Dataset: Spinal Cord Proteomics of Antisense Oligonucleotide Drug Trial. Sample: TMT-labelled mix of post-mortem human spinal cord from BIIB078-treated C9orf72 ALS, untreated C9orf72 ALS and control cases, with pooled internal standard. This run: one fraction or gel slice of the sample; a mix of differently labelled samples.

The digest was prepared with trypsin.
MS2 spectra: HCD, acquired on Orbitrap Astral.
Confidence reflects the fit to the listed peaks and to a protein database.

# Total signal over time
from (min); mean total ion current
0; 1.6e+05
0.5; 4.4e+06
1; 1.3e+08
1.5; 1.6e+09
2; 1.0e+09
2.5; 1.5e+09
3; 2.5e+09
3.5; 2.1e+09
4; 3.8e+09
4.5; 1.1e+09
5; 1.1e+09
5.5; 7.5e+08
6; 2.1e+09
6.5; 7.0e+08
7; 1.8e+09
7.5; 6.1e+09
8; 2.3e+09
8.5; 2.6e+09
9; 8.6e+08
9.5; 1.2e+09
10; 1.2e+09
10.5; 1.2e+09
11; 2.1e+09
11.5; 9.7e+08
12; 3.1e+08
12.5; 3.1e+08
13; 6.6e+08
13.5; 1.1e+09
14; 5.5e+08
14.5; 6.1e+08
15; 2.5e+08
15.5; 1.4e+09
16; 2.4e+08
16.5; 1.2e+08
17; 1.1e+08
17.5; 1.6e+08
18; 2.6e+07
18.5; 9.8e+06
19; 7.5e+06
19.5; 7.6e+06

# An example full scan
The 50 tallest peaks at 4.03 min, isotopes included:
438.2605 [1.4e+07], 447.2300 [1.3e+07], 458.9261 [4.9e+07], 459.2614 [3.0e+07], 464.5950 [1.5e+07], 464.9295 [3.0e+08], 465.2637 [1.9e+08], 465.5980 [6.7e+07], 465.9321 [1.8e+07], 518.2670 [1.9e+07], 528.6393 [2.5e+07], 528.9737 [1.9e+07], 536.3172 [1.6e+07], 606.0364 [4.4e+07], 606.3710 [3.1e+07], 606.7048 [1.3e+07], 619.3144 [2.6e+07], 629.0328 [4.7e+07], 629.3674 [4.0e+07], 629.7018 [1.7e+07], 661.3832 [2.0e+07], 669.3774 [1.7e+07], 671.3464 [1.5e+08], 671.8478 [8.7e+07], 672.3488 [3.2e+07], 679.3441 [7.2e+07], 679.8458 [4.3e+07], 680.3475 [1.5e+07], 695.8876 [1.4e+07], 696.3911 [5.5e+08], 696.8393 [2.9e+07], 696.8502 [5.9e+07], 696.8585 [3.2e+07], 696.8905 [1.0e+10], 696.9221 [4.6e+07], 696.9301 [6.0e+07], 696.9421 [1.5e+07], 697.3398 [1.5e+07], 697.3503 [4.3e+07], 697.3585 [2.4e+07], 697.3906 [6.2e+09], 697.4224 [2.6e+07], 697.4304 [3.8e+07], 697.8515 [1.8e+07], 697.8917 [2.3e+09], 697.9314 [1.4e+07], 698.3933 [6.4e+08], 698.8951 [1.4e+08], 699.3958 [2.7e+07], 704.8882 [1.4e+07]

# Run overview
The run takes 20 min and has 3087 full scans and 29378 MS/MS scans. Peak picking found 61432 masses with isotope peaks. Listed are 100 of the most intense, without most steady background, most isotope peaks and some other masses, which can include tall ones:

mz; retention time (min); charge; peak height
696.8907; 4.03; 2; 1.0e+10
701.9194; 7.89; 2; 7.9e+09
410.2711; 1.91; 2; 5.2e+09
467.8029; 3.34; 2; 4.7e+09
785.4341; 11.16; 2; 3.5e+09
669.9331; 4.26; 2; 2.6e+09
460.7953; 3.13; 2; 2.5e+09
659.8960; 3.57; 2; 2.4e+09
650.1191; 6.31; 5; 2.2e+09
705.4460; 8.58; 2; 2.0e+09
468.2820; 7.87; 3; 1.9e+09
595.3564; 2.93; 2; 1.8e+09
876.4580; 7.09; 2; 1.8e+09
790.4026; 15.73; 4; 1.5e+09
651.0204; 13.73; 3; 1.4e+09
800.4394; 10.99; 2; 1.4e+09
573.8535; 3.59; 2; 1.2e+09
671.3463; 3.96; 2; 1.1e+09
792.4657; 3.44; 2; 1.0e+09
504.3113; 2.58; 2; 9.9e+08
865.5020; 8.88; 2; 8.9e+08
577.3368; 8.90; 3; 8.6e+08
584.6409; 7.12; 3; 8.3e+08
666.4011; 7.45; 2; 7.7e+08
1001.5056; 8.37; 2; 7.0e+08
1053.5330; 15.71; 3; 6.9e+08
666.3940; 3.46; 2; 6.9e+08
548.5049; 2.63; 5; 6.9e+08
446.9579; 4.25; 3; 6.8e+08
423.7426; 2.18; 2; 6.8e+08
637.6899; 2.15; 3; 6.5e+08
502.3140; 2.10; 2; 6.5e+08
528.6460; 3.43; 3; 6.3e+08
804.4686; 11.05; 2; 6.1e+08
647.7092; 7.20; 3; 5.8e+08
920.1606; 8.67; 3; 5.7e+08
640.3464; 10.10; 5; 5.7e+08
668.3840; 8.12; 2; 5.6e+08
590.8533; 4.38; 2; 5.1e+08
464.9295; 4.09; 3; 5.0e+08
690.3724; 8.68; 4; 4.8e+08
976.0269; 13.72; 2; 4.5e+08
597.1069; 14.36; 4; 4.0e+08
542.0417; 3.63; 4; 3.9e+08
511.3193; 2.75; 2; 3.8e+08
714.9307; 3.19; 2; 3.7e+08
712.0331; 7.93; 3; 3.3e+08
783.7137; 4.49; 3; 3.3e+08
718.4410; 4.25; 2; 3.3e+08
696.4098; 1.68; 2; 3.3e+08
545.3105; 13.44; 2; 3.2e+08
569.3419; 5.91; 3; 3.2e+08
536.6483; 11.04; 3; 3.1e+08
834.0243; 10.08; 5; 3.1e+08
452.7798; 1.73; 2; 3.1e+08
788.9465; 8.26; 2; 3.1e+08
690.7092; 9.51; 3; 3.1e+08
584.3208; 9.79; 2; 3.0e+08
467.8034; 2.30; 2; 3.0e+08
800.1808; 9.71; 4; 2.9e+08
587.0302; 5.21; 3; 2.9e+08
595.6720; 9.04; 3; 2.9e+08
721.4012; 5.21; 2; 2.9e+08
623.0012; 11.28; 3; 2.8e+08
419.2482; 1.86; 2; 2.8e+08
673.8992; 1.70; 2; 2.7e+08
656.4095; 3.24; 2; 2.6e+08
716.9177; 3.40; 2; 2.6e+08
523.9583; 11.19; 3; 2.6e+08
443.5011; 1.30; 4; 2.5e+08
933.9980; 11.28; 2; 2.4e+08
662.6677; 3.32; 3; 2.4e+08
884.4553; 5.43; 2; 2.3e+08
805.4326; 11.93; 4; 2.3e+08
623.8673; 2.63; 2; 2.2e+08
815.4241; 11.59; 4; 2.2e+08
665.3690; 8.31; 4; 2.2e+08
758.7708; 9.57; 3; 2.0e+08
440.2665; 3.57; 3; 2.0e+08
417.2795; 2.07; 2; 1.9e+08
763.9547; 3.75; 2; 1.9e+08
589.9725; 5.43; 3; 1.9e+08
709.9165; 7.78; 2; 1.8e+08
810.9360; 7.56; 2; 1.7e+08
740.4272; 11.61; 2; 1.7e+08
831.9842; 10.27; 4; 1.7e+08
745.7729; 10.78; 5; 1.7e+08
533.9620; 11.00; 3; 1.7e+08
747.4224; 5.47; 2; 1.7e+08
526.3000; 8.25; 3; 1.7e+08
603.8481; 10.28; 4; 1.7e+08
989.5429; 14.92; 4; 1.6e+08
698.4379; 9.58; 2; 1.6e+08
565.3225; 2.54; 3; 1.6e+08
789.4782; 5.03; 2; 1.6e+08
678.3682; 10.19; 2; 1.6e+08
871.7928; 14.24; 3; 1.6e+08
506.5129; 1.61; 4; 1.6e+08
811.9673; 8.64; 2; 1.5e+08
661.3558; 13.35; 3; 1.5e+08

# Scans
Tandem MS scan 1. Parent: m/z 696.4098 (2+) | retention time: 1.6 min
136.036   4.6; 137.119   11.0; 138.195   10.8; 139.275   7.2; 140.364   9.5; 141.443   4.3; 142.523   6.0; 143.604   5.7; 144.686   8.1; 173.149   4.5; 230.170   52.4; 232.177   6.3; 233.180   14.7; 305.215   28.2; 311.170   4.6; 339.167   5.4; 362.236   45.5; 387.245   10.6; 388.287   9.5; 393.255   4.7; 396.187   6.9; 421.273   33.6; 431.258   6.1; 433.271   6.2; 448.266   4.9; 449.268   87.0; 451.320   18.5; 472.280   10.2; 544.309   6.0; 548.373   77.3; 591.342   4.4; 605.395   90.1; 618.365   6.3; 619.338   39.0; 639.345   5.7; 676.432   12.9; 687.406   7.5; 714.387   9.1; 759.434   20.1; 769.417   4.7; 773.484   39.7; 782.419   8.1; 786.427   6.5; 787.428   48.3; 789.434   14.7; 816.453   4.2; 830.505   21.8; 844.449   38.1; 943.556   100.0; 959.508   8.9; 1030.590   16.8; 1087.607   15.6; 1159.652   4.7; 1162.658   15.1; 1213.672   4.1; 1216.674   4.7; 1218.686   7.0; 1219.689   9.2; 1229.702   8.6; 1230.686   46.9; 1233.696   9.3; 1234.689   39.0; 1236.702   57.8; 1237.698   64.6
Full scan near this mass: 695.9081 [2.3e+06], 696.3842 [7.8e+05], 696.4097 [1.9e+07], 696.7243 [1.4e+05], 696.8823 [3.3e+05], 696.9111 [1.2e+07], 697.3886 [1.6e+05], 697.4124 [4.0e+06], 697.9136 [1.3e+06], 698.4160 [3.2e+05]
Annotated peaks:
451.320,y1
548.373,y2
605.395,y3
676.432,y4
773.484,y5
387.245,y5++
830.505,y6
943.556,y7
472.280,y7++
1030.590,y8
362.236,b1
449.268,b2
619.338,b4
787.428,b6
844.449,b7
431.258,b2-H2O
544.309,b3-H2O
769.417,b6-H2O
421.273,a2
591.342,a4
759.434,a6
816.453,a7
687.406,precursor-H2O++
339.167,P[Oxidation]GPA internal
396.187,P[Oxidation]GPAG internal
305.215,intact tag
Best hit: [TMTpro]-GSP[Oxidation]GPAGPK[TMTpro]
How sure: probable

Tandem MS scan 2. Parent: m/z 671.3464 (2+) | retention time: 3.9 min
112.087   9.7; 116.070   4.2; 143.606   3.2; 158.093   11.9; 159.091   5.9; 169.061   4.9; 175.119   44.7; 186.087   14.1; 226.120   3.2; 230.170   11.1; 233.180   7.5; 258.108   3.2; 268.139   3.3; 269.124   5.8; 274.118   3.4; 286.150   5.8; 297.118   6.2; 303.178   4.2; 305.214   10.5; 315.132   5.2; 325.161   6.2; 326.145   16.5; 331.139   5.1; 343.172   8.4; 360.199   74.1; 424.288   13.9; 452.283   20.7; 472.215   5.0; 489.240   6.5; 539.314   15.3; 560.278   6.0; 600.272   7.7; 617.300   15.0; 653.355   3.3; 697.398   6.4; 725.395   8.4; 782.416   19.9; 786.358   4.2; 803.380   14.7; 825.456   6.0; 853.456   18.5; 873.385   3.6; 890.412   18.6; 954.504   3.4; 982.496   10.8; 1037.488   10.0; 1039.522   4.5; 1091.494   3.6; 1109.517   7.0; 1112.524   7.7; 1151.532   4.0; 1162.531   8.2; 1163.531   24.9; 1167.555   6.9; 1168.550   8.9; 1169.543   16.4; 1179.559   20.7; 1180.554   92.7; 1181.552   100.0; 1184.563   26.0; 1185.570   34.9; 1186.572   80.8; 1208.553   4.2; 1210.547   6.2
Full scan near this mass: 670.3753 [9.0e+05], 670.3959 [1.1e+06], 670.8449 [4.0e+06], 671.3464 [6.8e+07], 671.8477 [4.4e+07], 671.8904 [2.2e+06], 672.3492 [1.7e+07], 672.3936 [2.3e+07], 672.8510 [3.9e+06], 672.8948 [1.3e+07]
Annotated peaks:
175.119,y1
303.178,y2
360.199,y3
489.240,y4
560.278,y5
617.300,y6
803.380,y7
890.412,y8
452.283,b1
539.314,b2
725.395,b3
782.416,b4
853.456,b5
982.496,b6
1039.522,b7
158.093,y1-NH3
286.150,y2-NH3
343.172,y3-NH3
472.215,y4-NH3
600.272,y6-NH3
786.358,y7-NH3
873.385,y8-NH3
424.288,a1
697.398,a3
825.456,a5
954.504,a6
258.108,GAE internal
297.118,EGQ-H2O internal
315.132,EGQ internal
331.139,SWG internal
112.087,imm. R-NH3
159.091,imm. W
305.214,intact tag
Best hit: [TMTpro]-FSWGAEGQR
How sure: confident

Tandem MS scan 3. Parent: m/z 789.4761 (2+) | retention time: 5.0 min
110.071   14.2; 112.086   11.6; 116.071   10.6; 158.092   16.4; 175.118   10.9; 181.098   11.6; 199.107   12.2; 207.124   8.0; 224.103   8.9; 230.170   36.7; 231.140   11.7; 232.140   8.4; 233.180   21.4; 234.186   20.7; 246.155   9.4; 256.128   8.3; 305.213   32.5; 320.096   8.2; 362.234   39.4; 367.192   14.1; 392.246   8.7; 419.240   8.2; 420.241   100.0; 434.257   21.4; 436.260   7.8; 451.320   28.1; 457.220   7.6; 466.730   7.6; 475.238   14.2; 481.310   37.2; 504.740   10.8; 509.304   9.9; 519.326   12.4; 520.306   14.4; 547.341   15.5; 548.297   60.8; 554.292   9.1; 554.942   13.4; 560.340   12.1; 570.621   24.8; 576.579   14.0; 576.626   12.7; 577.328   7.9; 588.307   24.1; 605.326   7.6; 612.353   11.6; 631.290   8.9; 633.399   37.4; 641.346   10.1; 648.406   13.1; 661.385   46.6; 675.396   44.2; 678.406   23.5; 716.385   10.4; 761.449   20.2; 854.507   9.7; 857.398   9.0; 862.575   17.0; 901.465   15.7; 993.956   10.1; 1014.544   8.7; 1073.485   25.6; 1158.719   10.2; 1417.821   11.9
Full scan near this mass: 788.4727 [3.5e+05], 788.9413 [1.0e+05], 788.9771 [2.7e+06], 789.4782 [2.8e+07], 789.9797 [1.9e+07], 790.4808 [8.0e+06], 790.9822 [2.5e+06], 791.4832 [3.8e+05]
Annotated peaks:
451.320,y1
862.575,y5
1158.719,y8
420.241,b1
716.385,b4
901.465,b6
1014.544,b7
392.246,a1
560.340,a3
305.213,intact tag
Best hit: [TMTpro]-DPAQGQLLK[TMTpro]
How sure: probable

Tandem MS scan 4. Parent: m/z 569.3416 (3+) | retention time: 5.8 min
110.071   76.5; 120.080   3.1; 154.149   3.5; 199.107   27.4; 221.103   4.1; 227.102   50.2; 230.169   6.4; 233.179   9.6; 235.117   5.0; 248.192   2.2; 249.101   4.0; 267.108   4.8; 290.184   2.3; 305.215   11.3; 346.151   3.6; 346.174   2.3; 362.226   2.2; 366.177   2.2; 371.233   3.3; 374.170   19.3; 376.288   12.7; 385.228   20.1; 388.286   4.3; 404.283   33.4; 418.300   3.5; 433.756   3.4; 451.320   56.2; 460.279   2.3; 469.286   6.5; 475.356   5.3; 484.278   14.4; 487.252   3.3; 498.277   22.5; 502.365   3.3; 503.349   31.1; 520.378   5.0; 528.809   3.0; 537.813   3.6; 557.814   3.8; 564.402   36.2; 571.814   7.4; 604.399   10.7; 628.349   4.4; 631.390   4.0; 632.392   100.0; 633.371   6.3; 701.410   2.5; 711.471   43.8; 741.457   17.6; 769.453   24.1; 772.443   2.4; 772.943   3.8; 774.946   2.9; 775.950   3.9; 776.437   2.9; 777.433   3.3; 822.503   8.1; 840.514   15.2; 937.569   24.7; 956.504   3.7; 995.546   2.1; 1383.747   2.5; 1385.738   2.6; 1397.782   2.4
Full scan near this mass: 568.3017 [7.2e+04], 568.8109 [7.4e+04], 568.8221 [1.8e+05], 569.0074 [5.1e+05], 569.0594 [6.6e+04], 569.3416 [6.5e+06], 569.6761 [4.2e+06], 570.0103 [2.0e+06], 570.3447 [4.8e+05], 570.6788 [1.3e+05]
Annotated peaks:
451.320,y1
564.402,y2
711.471,y3
840.514,y4
937.569,y5
469.286,y5++
537.813,y6++
404.283,b1
503.349,b2
632.392,b3
769.453,b4
385.228,b4++
433.756,b5++
995.546,b6
498.277,b6++
571.814,b7++
628.349,b8++
822.503,y4-H2O
460.279,y5-H2O++
528.809,y6-H2O++
376.288,a1
475.356,a2
604.399,a3
741.457,a4
199.107,PE-CO internal
227.102,PE internal
235.117,HP internal
267.108,EH internal
366.177,VEH internal
374.170,PEF internal
487.252,PEFL internal
110.071,imm. H
120.080,imm. F
305.215,intact tag
Best hit: [TMTpro]-VVEHPEFLK[TMTpro]
How sure: confident

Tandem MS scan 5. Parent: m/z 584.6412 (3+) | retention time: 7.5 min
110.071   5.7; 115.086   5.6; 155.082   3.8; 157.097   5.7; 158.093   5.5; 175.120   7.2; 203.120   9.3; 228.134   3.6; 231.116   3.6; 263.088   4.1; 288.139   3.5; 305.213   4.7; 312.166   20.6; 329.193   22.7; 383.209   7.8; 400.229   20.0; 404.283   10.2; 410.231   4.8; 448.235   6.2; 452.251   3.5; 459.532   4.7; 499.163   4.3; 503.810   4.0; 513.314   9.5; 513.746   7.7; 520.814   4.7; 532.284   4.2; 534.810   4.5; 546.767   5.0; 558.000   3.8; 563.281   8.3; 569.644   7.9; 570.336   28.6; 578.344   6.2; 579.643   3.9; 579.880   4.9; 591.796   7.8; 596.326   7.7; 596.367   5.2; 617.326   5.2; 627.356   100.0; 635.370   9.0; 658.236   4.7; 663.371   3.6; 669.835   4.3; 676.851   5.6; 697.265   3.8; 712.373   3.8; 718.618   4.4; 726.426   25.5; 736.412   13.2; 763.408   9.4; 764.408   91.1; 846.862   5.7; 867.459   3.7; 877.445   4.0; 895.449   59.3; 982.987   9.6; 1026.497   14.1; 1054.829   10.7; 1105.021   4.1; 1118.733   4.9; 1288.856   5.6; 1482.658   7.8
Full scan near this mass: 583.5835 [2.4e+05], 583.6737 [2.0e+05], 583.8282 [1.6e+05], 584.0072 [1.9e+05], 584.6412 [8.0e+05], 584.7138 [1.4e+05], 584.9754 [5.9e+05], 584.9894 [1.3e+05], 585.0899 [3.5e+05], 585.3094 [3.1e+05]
Annotated peaks:
175.120,y1
329.193,y3
400.229,y4
513.314,y5
570.336,y6
627.356,y7
726.426,y8
404.283,b1
578.344,b3
635.370,b4
764.408,b5
895.449,b6
1026.497,b7
158.093,y1-NH3
312.166,y3-NH3
383.209,y4-NH3
877.445,b6-H2O
736.412,a5
867.459,a6
155.082,PG internal
157.097,VG internal
203.120,MV-CO internal
228.134,GGL internal
231.116,MV internal
263.088,MM internal
288.139,MVG internal
305.213,intact tag
Best hit: [TMTpro]-VSSGEMMVGGLAPGR
How sure: confident

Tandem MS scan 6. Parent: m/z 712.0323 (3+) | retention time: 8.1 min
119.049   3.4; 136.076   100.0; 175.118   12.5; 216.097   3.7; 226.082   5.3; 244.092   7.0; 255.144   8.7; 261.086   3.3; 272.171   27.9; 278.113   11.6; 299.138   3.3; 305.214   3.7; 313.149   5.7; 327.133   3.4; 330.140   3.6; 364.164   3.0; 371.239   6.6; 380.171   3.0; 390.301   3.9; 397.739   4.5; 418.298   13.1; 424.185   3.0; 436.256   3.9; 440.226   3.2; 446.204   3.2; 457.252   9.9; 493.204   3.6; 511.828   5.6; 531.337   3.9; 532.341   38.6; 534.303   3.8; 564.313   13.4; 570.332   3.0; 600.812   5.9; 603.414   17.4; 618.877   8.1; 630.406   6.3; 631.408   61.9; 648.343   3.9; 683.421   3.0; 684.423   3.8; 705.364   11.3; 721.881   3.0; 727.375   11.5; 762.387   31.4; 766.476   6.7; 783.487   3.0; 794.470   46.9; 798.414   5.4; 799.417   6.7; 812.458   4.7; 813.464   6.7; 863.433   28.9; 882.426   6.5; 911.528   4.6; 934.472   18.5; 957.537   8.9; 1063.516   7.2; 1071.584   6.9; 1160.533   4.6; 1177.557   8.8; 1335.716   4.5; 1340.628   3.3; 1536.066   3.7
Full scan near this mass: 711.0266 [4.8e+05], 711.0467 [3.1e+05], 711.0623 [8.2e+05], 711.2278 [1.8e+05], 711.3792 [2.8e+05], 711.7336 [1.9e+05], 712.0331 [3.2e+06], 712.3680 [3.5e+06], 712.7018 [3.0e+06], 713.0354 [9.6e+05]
Annotated peaks:
175.118,y1
272.171,y2
371.239,y3
534.303,y4
648.343,y5
705.364,y6
762.387,y7
863.433,y8
934.472,y9
1063.516,y10
1177.557,y11
1340.628,y12
418.298,b1
532.341,b2
631.408,b3
794.470,b4
957.537,b5
1071.584,b6
255.144,y2-NH3
1160.533,y11-NH3
390.301,a1
603.414,a3
766.476,a4
216.097,TGG internal
226.082,NE-H2O internal
244.092,NE internal
278.113,YN internal
299.138,YY-CO internal
327.133,YY internal
330.140,TGGN internal
136.076,imm. Y
305.214,intact tag
Best hit: [TMTpro]-INVYYNEATGGNYVPR
How sure: confident

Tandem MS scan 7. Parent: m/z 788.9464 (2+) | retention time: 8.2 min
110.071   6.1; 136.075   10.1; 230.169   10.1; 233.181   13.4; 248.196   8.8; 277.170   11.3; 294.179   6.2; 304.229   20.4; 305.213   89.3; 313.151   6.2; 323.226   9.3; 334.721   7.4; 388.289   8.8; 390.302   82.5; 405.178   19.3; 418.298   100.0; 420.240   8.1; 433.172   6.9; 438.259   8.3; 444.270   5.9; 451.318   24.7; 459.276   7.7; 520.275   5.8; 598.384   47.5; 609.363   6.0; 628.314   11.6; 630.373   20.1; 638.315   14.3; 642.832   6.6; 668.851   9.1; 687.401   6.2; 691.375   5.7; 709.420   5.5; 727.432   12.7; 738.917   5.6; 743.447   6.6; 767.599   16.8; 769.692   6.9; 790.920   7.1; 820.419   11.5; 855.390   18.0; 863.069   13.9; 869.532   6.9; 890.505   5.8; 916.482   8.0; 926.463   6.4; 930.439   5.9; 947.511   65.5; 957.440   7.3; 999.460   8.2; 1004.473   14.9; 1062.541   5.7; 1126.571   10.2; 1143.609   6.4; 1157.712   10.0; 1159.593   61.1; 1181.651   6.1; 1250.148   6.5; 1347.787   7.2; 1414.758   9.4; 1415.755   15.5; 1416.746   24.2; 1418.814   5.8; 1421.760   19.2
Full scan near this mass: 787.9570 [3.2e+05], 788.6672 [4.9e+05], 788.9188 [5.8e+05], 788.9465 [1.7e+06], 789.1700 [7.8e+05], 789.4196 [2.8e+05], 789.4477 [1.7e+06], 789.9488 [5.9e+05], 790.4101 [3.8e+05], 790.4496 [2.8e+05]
Annotated peaks:
451.318,y1
598.384,y2
727.432,y3
890.505,y4
947.511,y5
1062.541,y6
1159.593,y7
418.298,b1
630.373,b3
687.401,b4
1126.571,b7
709.420,y3-H2O
390.302,a1
433.172,PDGY internal
136.075,imm. Y
305.213,intact tag
Best hit: [TMTpro]-LPDGYEFK[TMTpro]
How sure: confident

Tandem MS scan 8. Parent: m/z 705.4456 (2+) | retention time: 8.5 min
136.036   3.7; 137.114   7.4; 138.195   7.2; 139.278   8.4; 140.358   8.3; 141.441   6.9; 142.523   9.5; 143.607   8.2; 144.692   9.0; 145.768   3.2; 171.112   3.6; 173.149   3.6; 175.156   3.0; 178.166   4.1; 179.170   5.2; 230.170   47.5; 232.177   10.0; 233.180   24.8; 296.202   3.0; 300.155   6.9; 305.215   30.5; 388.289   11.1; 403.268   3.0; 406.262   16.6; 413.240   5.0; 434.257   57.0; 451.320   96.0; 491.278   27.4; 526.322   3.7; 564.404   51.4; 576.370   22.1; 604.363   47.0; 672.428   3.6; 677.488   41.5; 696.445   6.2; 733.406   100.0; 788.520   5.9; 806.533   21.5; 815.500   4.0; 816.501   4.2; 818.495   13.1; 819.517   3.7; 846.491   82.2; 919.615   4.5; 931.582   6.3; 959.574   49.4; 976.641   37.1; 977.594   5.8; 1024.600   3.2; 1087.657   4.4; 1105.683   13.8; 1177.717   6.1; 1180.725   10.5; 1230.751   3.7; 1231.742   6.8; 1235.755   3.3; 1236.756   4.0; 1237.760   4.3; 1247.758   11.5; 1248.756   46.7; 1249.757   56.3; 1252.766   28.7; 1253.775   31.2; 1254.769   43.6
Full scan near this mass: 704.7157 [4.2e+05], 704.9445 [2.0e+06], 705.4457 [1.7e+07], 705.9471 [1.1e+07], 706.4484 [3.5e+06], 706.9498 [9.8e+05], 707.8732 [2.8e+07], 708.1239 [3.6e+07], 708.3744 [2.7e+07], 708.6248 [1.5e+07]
Annotated peaks:
451.320,y1
564.404,y2
677.488,y3
806.533,y4
919.615,y5
976.641,y6
434.257,b1
491.278,b2
604.363,b3
733.406,b4
846.491,b5
959.574,b6
788.520,y4-H2O
406.262,a1
576.370,a3
818.495,a5
931.582,a6
696.445,precursor-H2O++
171.112,GL internal
300.155,GLE internal
413.240,GLEL internal
305.215,intact tag
Best hit: [TMTpro]-EGLELLK[TMTpro]
How sure: probable
Other candidates: [TMTpro]-EGIEILK[TMTpro] (unlikely)
Leucine and isoleucine cannot be told apart here.

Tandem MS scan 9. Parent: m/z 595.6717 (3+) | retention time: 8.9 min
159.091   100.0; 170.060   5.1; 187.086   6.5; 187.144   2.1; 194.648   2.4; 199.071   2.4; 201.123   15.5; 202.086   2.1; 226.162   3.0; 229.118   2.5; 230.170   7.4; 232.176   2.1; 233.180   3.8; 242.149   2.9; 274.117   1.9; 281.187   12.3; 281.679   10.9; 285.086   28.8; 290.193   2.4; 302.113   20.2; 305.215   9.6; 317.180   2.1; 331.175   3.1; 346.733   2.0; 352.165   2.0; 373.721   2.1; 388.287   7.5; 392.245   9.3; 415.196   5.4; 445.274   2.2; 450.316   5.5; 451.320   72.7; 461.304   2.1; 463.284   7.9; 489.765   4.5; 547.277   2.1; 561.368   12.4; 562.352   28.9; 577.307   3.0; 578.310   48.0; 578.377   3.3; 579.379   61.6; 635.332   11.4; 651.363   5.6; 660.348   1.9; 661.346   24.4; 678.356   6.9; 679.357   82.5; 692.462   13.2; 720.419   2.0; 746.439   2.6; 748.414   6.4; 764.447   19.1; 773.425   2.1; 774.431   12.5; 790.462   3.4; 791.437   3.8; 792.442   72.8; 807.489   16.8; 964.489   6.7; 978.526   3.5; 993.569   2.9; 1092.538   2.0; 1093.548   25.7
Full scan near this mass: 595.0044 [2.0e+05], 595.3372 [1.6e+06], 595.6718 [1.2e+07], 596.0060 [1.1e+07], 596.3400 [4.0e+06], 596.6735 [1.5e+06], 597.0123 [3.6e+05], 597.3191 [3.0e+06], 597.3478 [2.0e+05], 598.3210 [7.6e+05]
Annotated peaks:
451.320,y1
226.162,y1++
579.379,y2
290.193,y2++
692.462,y3
346.733,y3++
807.489,y4
993.569,y5
392.245,b1
463.284,b2
578.310,b3
679.357,b4
792.442,b5
978.526,b6
1093.548,b7
561.368,y2-H2O
562.352,y2-NH3
281.679,y2-NH3++
790.462,y4-NH3
445.274,b2-H2O
661.346,b4-H2O
774.431,b5-H2O
651.363,a4
764.447,a5
201.123,DI-CO internal
229.118,DI internal
242.149,IQ internal
274.117,WD-CO internal
302.113,WD internal
415.196,LWD internal
159.091,imm. W
305.215,intact tag
Best hit: [TMTpro]-SADTLWDIQK[TMTpro]
How sure: confident

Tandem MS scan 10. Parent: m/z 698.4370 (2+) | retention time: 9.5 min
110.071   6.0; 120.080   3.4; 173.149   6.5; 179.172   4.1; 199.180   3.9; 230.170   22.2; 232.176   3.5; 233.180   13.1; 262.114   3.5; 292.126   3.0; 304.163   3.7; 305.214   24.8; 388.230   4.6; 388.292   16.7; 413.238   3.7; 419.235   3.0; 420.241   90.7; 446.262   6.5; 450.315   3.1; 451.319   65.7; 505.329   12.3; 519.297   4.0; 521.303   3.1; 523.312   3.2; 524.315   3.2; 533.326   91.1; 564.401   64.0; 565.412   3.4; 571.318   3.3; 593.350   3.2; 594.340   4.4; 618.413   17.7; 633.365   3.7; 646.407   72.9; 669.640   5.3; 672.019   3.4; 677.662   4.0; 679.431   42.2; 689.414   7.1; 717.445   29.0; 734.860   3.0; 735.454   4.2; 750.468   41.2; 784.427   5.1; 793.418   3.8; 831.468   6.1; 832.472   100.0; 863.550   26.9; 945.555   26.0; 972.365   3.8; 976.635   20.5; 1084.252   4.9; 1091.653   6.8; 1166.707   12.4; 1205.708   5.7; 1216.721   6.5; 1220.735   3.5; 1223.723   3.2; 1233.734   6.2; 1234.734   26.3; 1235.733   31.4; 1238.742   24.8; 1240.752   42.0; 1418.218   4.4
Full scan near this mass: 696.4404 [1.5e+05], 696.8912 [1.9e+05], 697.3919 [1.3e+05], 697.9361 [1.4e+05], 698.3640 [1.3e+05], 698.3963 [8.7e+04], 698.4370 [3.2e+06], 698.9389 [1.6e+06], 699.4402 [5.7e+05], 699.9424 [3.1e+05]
Annotated peaks:
451.319,y1
564.401,y2
679.431,y3
750.468,y4
863.550,y5
976.635,y6
420.241,b1
533.326,b2
646.407,b3
717.445,b4
832.472,b5
945.555,b6
505.329,a2
618.413,a3
413.238,LIAD internal
305.214,intact tag
Best hit: [TMTpro]-DLIADLK[TMTpro]
How sure: confident

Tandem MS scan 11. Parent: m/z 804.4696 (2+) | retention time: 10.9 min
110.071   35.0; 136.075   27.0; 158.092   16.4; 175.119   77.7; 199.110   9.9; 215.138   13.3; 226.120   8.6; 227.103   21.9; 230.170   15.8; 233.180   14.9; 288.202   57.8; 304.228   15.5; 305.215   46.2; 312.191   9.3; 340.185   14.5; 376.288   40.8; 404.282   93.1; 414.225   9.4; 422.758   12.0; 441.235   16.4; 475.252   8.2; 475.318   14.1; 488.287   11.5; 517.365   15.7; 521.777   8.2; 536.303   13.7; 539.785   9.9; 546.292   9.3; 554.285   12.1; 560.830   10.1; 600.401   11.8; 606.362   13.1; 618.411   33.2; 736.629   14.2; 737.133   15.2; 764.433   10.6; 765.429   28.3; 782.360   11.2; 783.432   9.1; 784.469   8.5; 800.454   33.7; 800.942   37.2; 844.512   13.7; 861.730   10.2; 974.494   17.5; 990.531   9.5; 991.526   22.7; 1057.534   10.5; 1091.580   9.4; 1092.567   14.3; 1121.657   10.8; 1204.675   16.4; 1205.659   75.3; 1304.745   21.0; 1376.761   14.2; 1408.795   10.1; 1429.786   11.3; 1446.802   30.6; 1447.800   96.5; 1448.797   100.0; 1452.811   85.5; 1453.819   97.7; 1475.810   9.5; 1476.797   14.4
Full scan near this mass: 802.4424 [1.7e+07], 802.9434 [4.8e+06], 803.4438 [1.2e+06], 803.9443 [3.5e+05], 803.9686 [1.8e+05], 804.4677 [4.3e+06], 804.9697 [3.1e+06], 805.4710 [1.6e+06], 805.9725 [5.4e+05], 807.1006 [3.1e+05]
Annotated peaks:
175.119,y1
288.202,y2
488.287,y4
764.433,y6
990.531,y8
1091.580,y9
546.292,y9++
1204.675,y10
404.282,b1
517.365,b2
618.411,b3
844.512,b5
158.092,y1-NH3
600.401,b3-H2O
376.288,a1
312.191,LTP internal
340.185,PEL internal
441.235,LTPE internal
136.075,imm. Y
305.215,intact tag
Best hit: [TMTpro]-VLTPELYAELR
How sure: confident

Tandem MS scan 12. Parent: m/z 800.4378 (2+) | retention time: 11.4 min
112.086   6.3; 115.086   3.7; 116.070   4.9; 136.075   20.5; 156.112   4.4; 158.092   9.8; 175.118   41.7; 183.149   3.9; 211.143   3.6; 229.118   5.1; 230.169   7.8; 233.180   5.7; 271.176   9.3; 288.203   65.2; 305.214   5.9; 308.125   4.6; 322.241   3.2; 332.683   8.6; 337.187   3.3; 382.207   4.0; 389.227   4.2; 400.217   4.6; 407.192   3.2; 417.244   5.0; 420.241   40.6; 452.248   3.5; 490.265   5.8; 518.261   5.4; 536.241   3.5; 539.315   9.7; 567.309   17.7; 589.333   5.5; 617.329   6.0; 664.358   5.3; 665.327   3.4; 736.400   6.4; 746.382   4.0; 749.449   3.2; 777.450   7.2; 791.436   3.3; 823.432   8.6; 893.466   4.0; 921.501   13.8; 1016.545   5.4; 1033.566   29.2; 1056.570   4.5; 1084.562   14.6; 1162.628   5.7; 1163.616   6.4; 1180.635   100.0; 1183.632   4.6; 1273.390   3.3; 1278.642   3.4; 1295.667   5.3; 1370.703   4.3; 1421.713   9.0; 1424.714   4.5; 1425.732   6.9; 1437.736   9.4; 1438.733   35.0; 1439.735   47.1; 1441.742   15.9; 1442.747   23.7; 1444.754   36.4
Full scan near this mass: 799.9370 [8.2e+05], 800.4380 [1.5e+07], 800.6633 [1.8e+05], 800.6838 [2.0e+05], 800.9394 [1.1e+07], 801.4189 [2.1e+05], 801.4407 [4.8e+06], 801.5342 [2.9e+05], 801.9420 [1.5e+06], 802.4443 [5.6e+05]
Annotated peaks:
175.118,y1
288.203,y2
417.244,y3
736.400,y6
823.432,y7
1033.566,y9
1180.635,y10
420.241,b1
567.309,b2
664.358,b3
777.450,b4
921.501,b6
1084.562,b7
1183.632,b8
158.092,y1-NH3
271.176,y2-NH3
400.217,y3-NH3
1016.545,y9-NH3
1162.628,y10-H2O
1163.616,y10-NH3
539.315,a2
749.449,a4
1056.570,a7
791.436,precursor-H2O++
183.149,PL-CO internal
211.143,PL internal
229.118,VE internal
308.125,SGY internal
407.192,SGYV internal
518.261,PLSGY internal
617.329,PLSGYV internal
112.086,imm. R-NH3
136.075,imm. Y
305.214,intact tag
Best hit: [TMTpro]-DFPLSGYVELR
How sure: confident

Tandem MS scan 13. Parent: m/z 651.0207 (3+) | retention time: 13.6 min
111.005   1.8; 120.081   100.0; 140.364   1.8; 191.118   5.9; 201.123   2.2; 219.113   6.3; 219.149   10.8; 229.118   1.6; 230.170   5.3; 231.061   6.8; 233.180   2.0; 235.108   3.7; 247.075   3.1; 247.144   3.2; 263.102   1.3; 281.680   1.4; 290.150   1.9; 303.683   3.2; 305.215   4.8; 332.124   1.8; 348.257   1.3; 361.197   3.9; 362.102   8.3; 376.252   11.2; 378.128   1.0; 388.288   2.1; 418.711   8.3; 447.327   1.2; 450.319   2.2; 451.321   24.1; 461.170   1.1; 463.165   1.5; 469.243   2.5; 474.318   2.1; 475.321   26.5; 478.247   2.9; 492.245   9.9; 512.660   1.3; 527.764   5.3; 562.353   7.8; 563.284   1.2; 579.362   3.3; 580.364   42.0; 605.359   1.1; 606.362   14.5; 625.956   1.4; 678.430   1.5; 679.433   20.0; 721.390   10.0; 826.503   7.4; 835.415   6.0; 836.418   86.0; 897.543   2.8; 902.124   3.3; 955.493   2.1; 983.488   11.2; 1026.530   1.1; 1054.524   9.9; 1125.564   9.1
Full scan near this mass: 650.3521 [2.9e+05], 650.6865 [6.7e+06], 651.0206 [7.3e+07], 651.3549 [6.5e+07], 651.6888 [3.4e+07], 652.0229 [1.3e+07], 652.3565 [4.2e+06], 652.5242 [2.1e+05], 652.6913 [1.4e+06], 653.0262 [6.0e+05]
Annotated peaks:
451.321,y1
580.364,y2
679.433,y3
826.503,y4
897.543,y5
376.252,b1
475.321,b2
606.362,b3
721.390,b4
836.418,b5
983.488,b6
1054.524,b7
1125.564,b8
562.353,y2-H2O
281.680,y2-H2O++
348.257,a1
447.327,a2
955.493,a6
1026.530,a7
191.118,FA-CO internal
201.123,VE-CO internal
219.113,FA internal
219.149,FV-CO internal
229.118,VE internal
231.061,DD internal
235.108,DF-CO internal
247.075,MD internal
247.144,FV internal
263.102,DF internal
290.150,FAA internal
362.102,MDD internal
378.128,DDF internal
461.170,VMDD internal
120.081,imm. F
305.215,intact tag
Best hit: [TMTpro]-AVMDDFAAFVEK[TMTpro]
How sure: confident

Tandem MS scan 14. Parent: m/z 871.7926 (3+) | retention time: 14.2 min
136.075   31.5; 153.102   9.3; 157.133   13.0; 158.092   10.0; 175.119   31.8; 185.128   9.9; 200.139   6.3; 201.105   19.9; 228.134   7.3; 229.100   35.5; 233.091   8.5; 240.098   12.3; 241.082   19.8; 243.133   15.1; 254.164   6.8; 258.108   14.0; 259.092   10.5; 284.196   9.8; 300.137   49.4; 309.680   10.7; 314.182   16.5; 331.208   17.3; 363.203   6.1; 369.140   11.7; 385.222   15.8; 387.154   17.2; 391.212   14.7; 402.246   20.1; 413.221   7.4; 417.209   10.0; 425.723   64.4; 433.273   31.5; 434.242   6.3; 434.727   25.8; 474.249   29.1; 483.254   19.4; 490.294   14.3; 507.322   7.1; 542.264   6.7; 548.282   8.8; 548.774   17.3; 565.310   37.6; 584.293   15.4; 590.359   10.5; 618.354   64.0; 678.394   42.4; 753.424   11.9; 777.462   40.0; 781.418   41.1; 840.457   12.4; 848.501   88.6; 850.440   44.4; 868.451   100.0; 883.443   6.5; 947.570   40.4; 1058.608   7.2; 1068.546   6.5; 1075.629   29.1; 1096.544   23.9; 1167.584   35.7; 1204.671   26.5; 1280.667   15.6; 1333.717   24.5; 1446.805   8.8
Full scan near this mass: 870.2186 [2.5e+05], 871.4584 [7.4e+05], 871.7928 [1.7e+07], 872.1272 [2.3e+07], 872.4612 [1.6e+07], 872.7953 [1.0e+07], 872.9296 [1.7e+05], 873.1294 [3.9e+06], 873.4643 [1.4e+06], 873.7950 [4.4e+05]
Annotated peaks:
175.119,y1
331.208,y3
402.246,y4
565.310,y5
678.394,y6
777.462,y7
848.501,y8
947.570,y9
1075.629,y10
1204.671,y11
1333.717,y12
1446.805,y13
433.273,b1
490.294,b2
618.354,b3
781.418,b4
868.451,b5
1096.544,b7
1167.584,b8
1280.667,b9
158.092,y1-NH3
314.182,y3-NH3
385.222,y4-NH3
548.282,y5-NH3
1058.608,y10-NH3
850.440,b5-H2O
590.359,a3
753.424,a4
840.457,a5
1068.546,a7
157.133,AI-CO internal
185.128,AI internal
200.139,QV-CO internal
201.105,PM-CO internal
228.134,QV internal
229.100,PM internal
240.098,EQ-H2O internal
241.082,EE-H2O internal
243.133,IE internal
258.108,EQ internal
259.092,EE internal
284.196,AVI internal
300.137,PMA internal
369.140,EEQ-H2O internal
387.154,EEQ internal
413.221,PMAI internal
542.264,PMAIE internal
136.075,imm. Y
Best hit: [TMTpro]-QGQYSPMAIEEQVAVIYAGVR
How sure: confident

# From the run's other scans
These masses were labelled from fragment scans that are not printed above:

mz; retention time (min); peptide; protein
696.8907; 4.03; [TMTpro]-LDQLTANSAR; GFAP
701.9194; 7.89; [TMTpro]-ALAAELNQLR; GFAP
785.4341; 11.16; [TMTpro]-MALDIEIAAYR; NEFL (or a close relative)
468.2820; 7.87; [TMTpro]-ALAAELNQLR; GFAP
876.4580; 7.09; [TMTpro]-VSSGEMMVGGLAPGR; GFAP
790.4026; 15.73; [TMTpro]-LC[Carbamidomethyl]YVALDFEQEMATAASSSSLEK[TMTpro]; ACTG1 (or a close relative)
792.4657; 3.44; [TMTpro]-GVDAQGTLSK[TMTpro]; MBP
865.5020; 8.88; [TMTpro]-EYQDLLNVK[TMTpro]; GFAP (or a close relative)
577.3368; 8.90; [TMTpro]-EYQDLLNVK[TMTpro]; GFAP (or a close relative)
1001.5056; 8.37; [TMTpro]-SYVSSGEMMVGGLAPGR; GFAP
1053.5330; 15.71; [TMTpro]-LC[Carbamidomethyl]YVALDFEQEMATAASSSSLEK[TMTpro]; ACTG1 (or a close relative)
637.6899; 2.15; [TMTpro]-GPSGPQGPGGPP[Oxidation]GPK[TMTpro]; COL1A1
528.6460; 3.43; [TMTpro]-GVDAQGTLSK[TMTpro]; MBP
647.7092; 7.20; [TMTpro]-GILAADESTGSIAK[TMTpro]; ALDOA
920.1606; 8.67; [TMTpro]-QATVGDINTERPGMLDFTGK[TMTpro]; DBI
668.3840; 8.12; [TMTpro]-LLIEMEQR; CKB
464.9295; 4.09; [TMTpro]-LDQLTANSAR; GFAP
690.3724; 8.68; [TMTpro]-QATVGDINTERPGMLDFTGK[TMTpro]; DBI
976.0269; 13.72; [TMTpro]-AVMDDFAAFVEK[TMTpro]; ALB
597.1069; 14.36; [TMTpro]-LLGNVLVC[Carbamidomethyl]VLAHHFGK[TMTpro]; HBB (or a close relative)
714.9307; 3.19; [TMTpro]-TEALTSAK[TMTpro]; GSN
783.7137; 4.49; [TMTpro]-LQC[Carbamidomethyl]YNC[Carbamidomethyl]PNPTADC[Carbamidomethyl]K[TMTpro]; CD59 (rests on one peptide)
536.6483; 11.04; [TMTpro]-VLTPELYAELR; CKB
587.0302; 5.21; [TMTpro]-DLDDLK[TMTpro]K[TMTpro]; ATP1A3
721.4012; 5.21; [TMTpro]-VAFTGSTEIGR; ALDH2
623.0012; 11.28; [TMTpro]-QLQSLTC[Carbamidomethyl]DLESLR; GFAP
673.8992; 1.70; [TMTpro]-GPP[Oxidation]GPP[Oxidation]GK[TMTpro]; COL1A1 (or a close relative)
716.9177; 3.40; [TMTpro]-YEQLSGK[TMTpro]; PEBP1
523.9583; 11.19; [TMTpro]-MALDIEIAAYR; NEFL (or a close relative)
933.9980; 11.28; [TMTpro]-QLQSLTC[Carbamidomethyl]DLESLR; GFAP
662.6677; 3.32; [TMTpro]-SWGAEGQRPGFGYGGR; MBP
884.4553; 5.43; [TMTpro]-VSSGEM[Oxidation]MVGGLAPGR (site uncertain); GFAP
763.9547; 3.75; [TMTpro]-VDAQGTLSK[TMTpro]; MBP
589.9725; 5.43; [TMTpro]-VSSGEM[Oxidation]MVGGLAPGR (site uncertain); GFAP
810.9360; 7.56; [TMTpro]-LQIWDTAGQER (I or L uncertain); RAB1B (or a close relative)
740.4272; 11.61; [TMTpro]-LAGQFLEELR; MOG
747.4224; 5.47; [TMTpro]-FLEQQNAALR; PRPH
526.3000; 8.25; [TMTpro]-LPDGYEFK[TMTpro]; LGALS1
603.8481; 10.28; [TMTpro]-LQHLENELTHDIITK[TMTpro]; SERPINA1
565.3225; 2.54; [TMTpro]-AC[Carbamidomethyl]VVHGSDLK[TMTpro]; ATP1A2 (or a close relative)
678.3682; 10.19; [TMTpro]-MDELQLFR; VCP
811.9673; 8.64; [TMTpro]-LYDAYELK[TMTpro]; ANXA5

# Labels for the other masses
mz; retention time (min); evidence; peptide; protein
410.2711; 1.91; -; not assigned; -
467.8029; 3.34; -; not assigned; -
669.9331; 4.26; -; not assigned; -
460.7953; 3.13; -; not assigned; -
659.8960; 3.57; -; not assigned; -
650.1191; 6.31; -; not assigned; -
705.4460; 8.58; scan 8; [TMTpro]-EGLELLK[TMTpro]; ENO1 (or a close relative)
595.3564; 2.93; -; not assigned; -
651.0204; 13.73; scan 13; [TMTpro]-AVMDDFAAFVEK[TMTpro]; ALB
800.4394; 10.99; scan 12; [TMTpro]-DFPLSGYVELR; NDUFS3
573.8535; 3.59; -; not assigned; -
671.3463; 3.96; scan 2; [TMTpro]-FSWGAEGQR; MBP
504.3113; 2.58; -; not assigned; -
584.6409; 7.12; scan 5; [TMTpro]-VSSGEMMVGGLAPGR; GFAP
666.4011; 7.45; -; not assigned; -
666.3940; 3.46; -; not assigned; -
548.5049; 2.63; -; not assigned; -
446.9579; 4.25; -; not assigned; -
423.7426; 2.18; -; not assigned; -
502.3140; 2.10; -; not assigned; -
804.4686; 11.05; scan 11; [TMTpro]-VLTPELYAELR; CKB
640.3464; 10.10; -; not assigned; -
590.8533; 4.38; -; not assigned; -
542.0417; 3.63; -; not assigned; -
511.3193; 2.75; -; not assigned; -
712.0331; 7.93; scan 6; [TMTpro]-INVYYNEATGGNYVPR; TUBB4A
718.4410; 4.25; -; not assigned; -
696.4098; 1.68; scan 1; [TMTpro]-GSP[Oxidation]GPAGPK[TMTpro]; COL1A1
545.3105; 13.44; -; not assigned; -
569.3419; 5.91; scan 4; [TMTpro]-VVEHPEFLK[TMTpro]; GSN
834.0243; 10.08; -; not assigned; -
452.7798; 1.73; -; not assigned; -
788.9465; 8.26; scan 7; [TMTpro]-LPDGYEFK[TMTpro]; LGALS1
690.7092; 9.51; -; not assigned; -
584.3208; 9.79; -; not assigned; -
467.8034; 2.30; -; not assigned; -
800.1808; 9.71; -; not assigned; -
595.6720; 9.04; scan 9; [TMTpro]-SADTLWDIQK[TMTpro]; LDHB
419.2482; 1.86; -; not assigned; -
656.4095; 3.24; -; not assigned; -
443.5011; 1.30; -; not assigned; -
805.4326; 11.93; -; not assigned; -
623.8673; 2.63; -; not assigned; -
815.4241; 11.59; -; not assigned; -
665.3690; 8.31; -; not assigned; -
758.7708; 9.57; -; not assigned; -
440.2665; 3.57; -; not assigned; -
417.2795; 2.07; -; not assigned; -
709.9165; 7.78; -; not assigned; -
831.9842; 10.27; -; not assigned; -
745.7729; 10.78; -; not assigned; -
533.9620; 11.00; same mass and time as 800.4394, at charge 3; [TMTpro]-DFPLSGYVELR; NDUFS3
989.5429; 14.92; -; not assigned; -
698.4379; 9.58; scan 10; [TMTpro]-DLIADLK[TMTpro]; ANXA6
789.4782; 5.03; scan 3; [TMTpro]-DPAQGQLLK[TMTpro]; GPD1
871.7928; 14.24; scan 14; [TMTpro]-QGQYSPMAIEEQVAVIYAGVR; ATP5F1A
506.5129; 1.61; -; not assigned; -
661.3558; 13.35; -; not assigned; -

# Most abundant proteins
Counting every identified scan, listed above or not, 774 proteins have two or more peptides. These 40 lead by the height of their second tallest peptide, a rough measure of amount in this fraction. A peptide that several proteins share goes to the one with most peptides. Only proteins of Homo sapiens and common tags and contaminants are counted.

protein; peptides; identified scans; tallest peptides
Glial fibrillary acidic protein (GFAP, P14136); 54; 133; 1.0e+10 7.9e+09 1.8e+09
Myelin basic protein (MBP, P02686); 17; 47; 1.1e+09 1.0e+09 2.4e+08
Creatine kinase B-type (CKB, P12277); 11; 20; 6.1e+08 5.6e+08 1.5e+07
Collagen alpha-1(I) chain (COL1A1, P02452); 12; 22; 6.5e+08 3.3e+08 2.7e+08
Gelsolin (GSN, P06396); 13; 22; 3.7e+08 3.2e+08 1.0e+07
Glycerol-3-phosphate dehydrogenase [NAD(+)], cytoplasmic (GPD1, P21695); 7; 9; 1.6e+08 1.4e+08 4.8e+06
Alpha-enolase (ENO1, P06733); 14; 16; 2.0e+09 1.2e+08 1.2e+07
Sodium/potassium-transporting ATPase subunit alpha-2 (ATP1A2, P50993); 12; 16; 1.6e+08 1.2e+08 1.6e+07
Versican core protein (VCAN, P13611); 7; 11; 1.2e+08 1.2e+08 1.7e+06
Actin, cytoplasmic 2 (ACTG1, P63261) (or a close relative); 16; 28; 6.9e+08 1.0e+08 3.2e+07
Neurofilament light polypeptide (NEFL, P07196); 20; 42; 3.5e+09 9.1e+07 3.4e+07
Transketolase (TKT, P29401); 6; 12; 1.2e+08 8.7e+07 6.1e+06
Plectin (PLEC, Q15149); 27; 38; 1.3e+08 7.7e+07 6.8e+07
Spectrin beta chain, non-erythrocytic 1 (SPTBN1, Q01082); 21; 32; 6.4e+07 6.1e+07 3.4e+07
Collagen alpha-2(I) chain (COL1A2, P08123); 7; 12; 7.4e+07 5.8e+07 3.6e+07
Annexin A6 (ANXA6, P08133); 6; 9; 1.6e+08 5.7e+07 1.6e+06
Tubulin alpha-1B chain (TUBA1B, P68363) (or a close relative); 18; 29; 5.4e+07 4.5e+07 4.2e+07
Cathepsin D (CTSD, P07339); 3; 3; 6.1e+07 4.5e+07 5.6e+06
N(G),N(G)-dimethylarginine dimethylaminohydrolase 1 (DDAH1, O94760); 3; 5; 8.2e+07 4.4e+07 1.8e+06
Hemoglobin subunit beta (HBB, P68871); 11; 29; 4.0e+08 4.2e+07 1.8e+07
Hexokinase-1 (HK1, P19367); 6; 12; 6.1e+07 4.1e+07 7.5e+06
Actin, alpha cardiac muscle 1 (ACTC1, P68032) (or a close relative); 2; 7; 5.1e+07 3.6e+07
Sodium/potassium-transporting ATPase subunit alpha-3 (ATP1A3, P13637); 4; 7; 2.9e+08 3.5e+07 3.1e+06
T-complex protein 1 subunit theta (CCT8, P50990); 2; 4; 5.8e+07 3.5e+07
Cytoplasmic dynein 1 heavy chain 1 (DYNC1H1, Q14204); 22; 32; 6.5e+07 3.4e+07 1.9e+07
Endoplasmic reticulum chaperone BiP (HSPA5, P11021); 5; 8; 5.0e+07 3.4e+07 2.7e+07
Neuroblast differentiation-associated protein AHNAK (AHNAK, Q09666); 18; 28; 3.0e+07 3.0e+07 1.5e+07
Fibrinogen beta chain (FGB, P02675); 3; 6; 3.9e+07 2.9e+07 2.4e+06
Fructose-bisphosphate aldolase A (ALDOA, P04075); 6; 12; 5.8e+08 2.8e+07 4.3e+06
Annexin A5 (ANXA5, P08758); 7; 10; 1.5e+08 2.8e+07 3.8e+06
NADH dehydrogenase [ubiquinone] iron-sulfur protein 3, mitochondrial (NDUFS3, O75489); 2; 4; 1.4e+09 2.6e+07
Albumin (ALB, P02768); 24; 50; 1.4e+09 2.5e+07 2.0e+07
Neurofilament medium polypeptide (NEFM, P07197); 18; 26; 3.0e+07 2.5e+07 2.1e+07
Amine oxidase [flavin-containing] B (MAOB, P27338); 6; 9; 1.1e+08 2.5e+07 1.8e+06
F-box only protein 2 (FBXO2, Q9UK22); 6; 9; 9.0e+07 2.4e+07 4.9e+06
Vimentin (VIM, P08670); 9; 16; 5.8e+07 2.3e+07 8.3e+06
Dihydropyrimidinase-related protein 2 (DPYSL2, Q16555); 9; 18; 2.1e+07 2.1e+07 7.3e+06
Protein AHNAK2 (AHNAK2, Q8IVF2); 12; 16; 3.8e+07 2.1e+07 7.7e+06
Apolipoprotein A-I (APOA1, P02647); 5; 7; 1.4e+08 2.1e+07 5.6e+06
Biglycan (BGN, P21810); 7; 10; 8.5e+07 2.0e+07 1.5e+06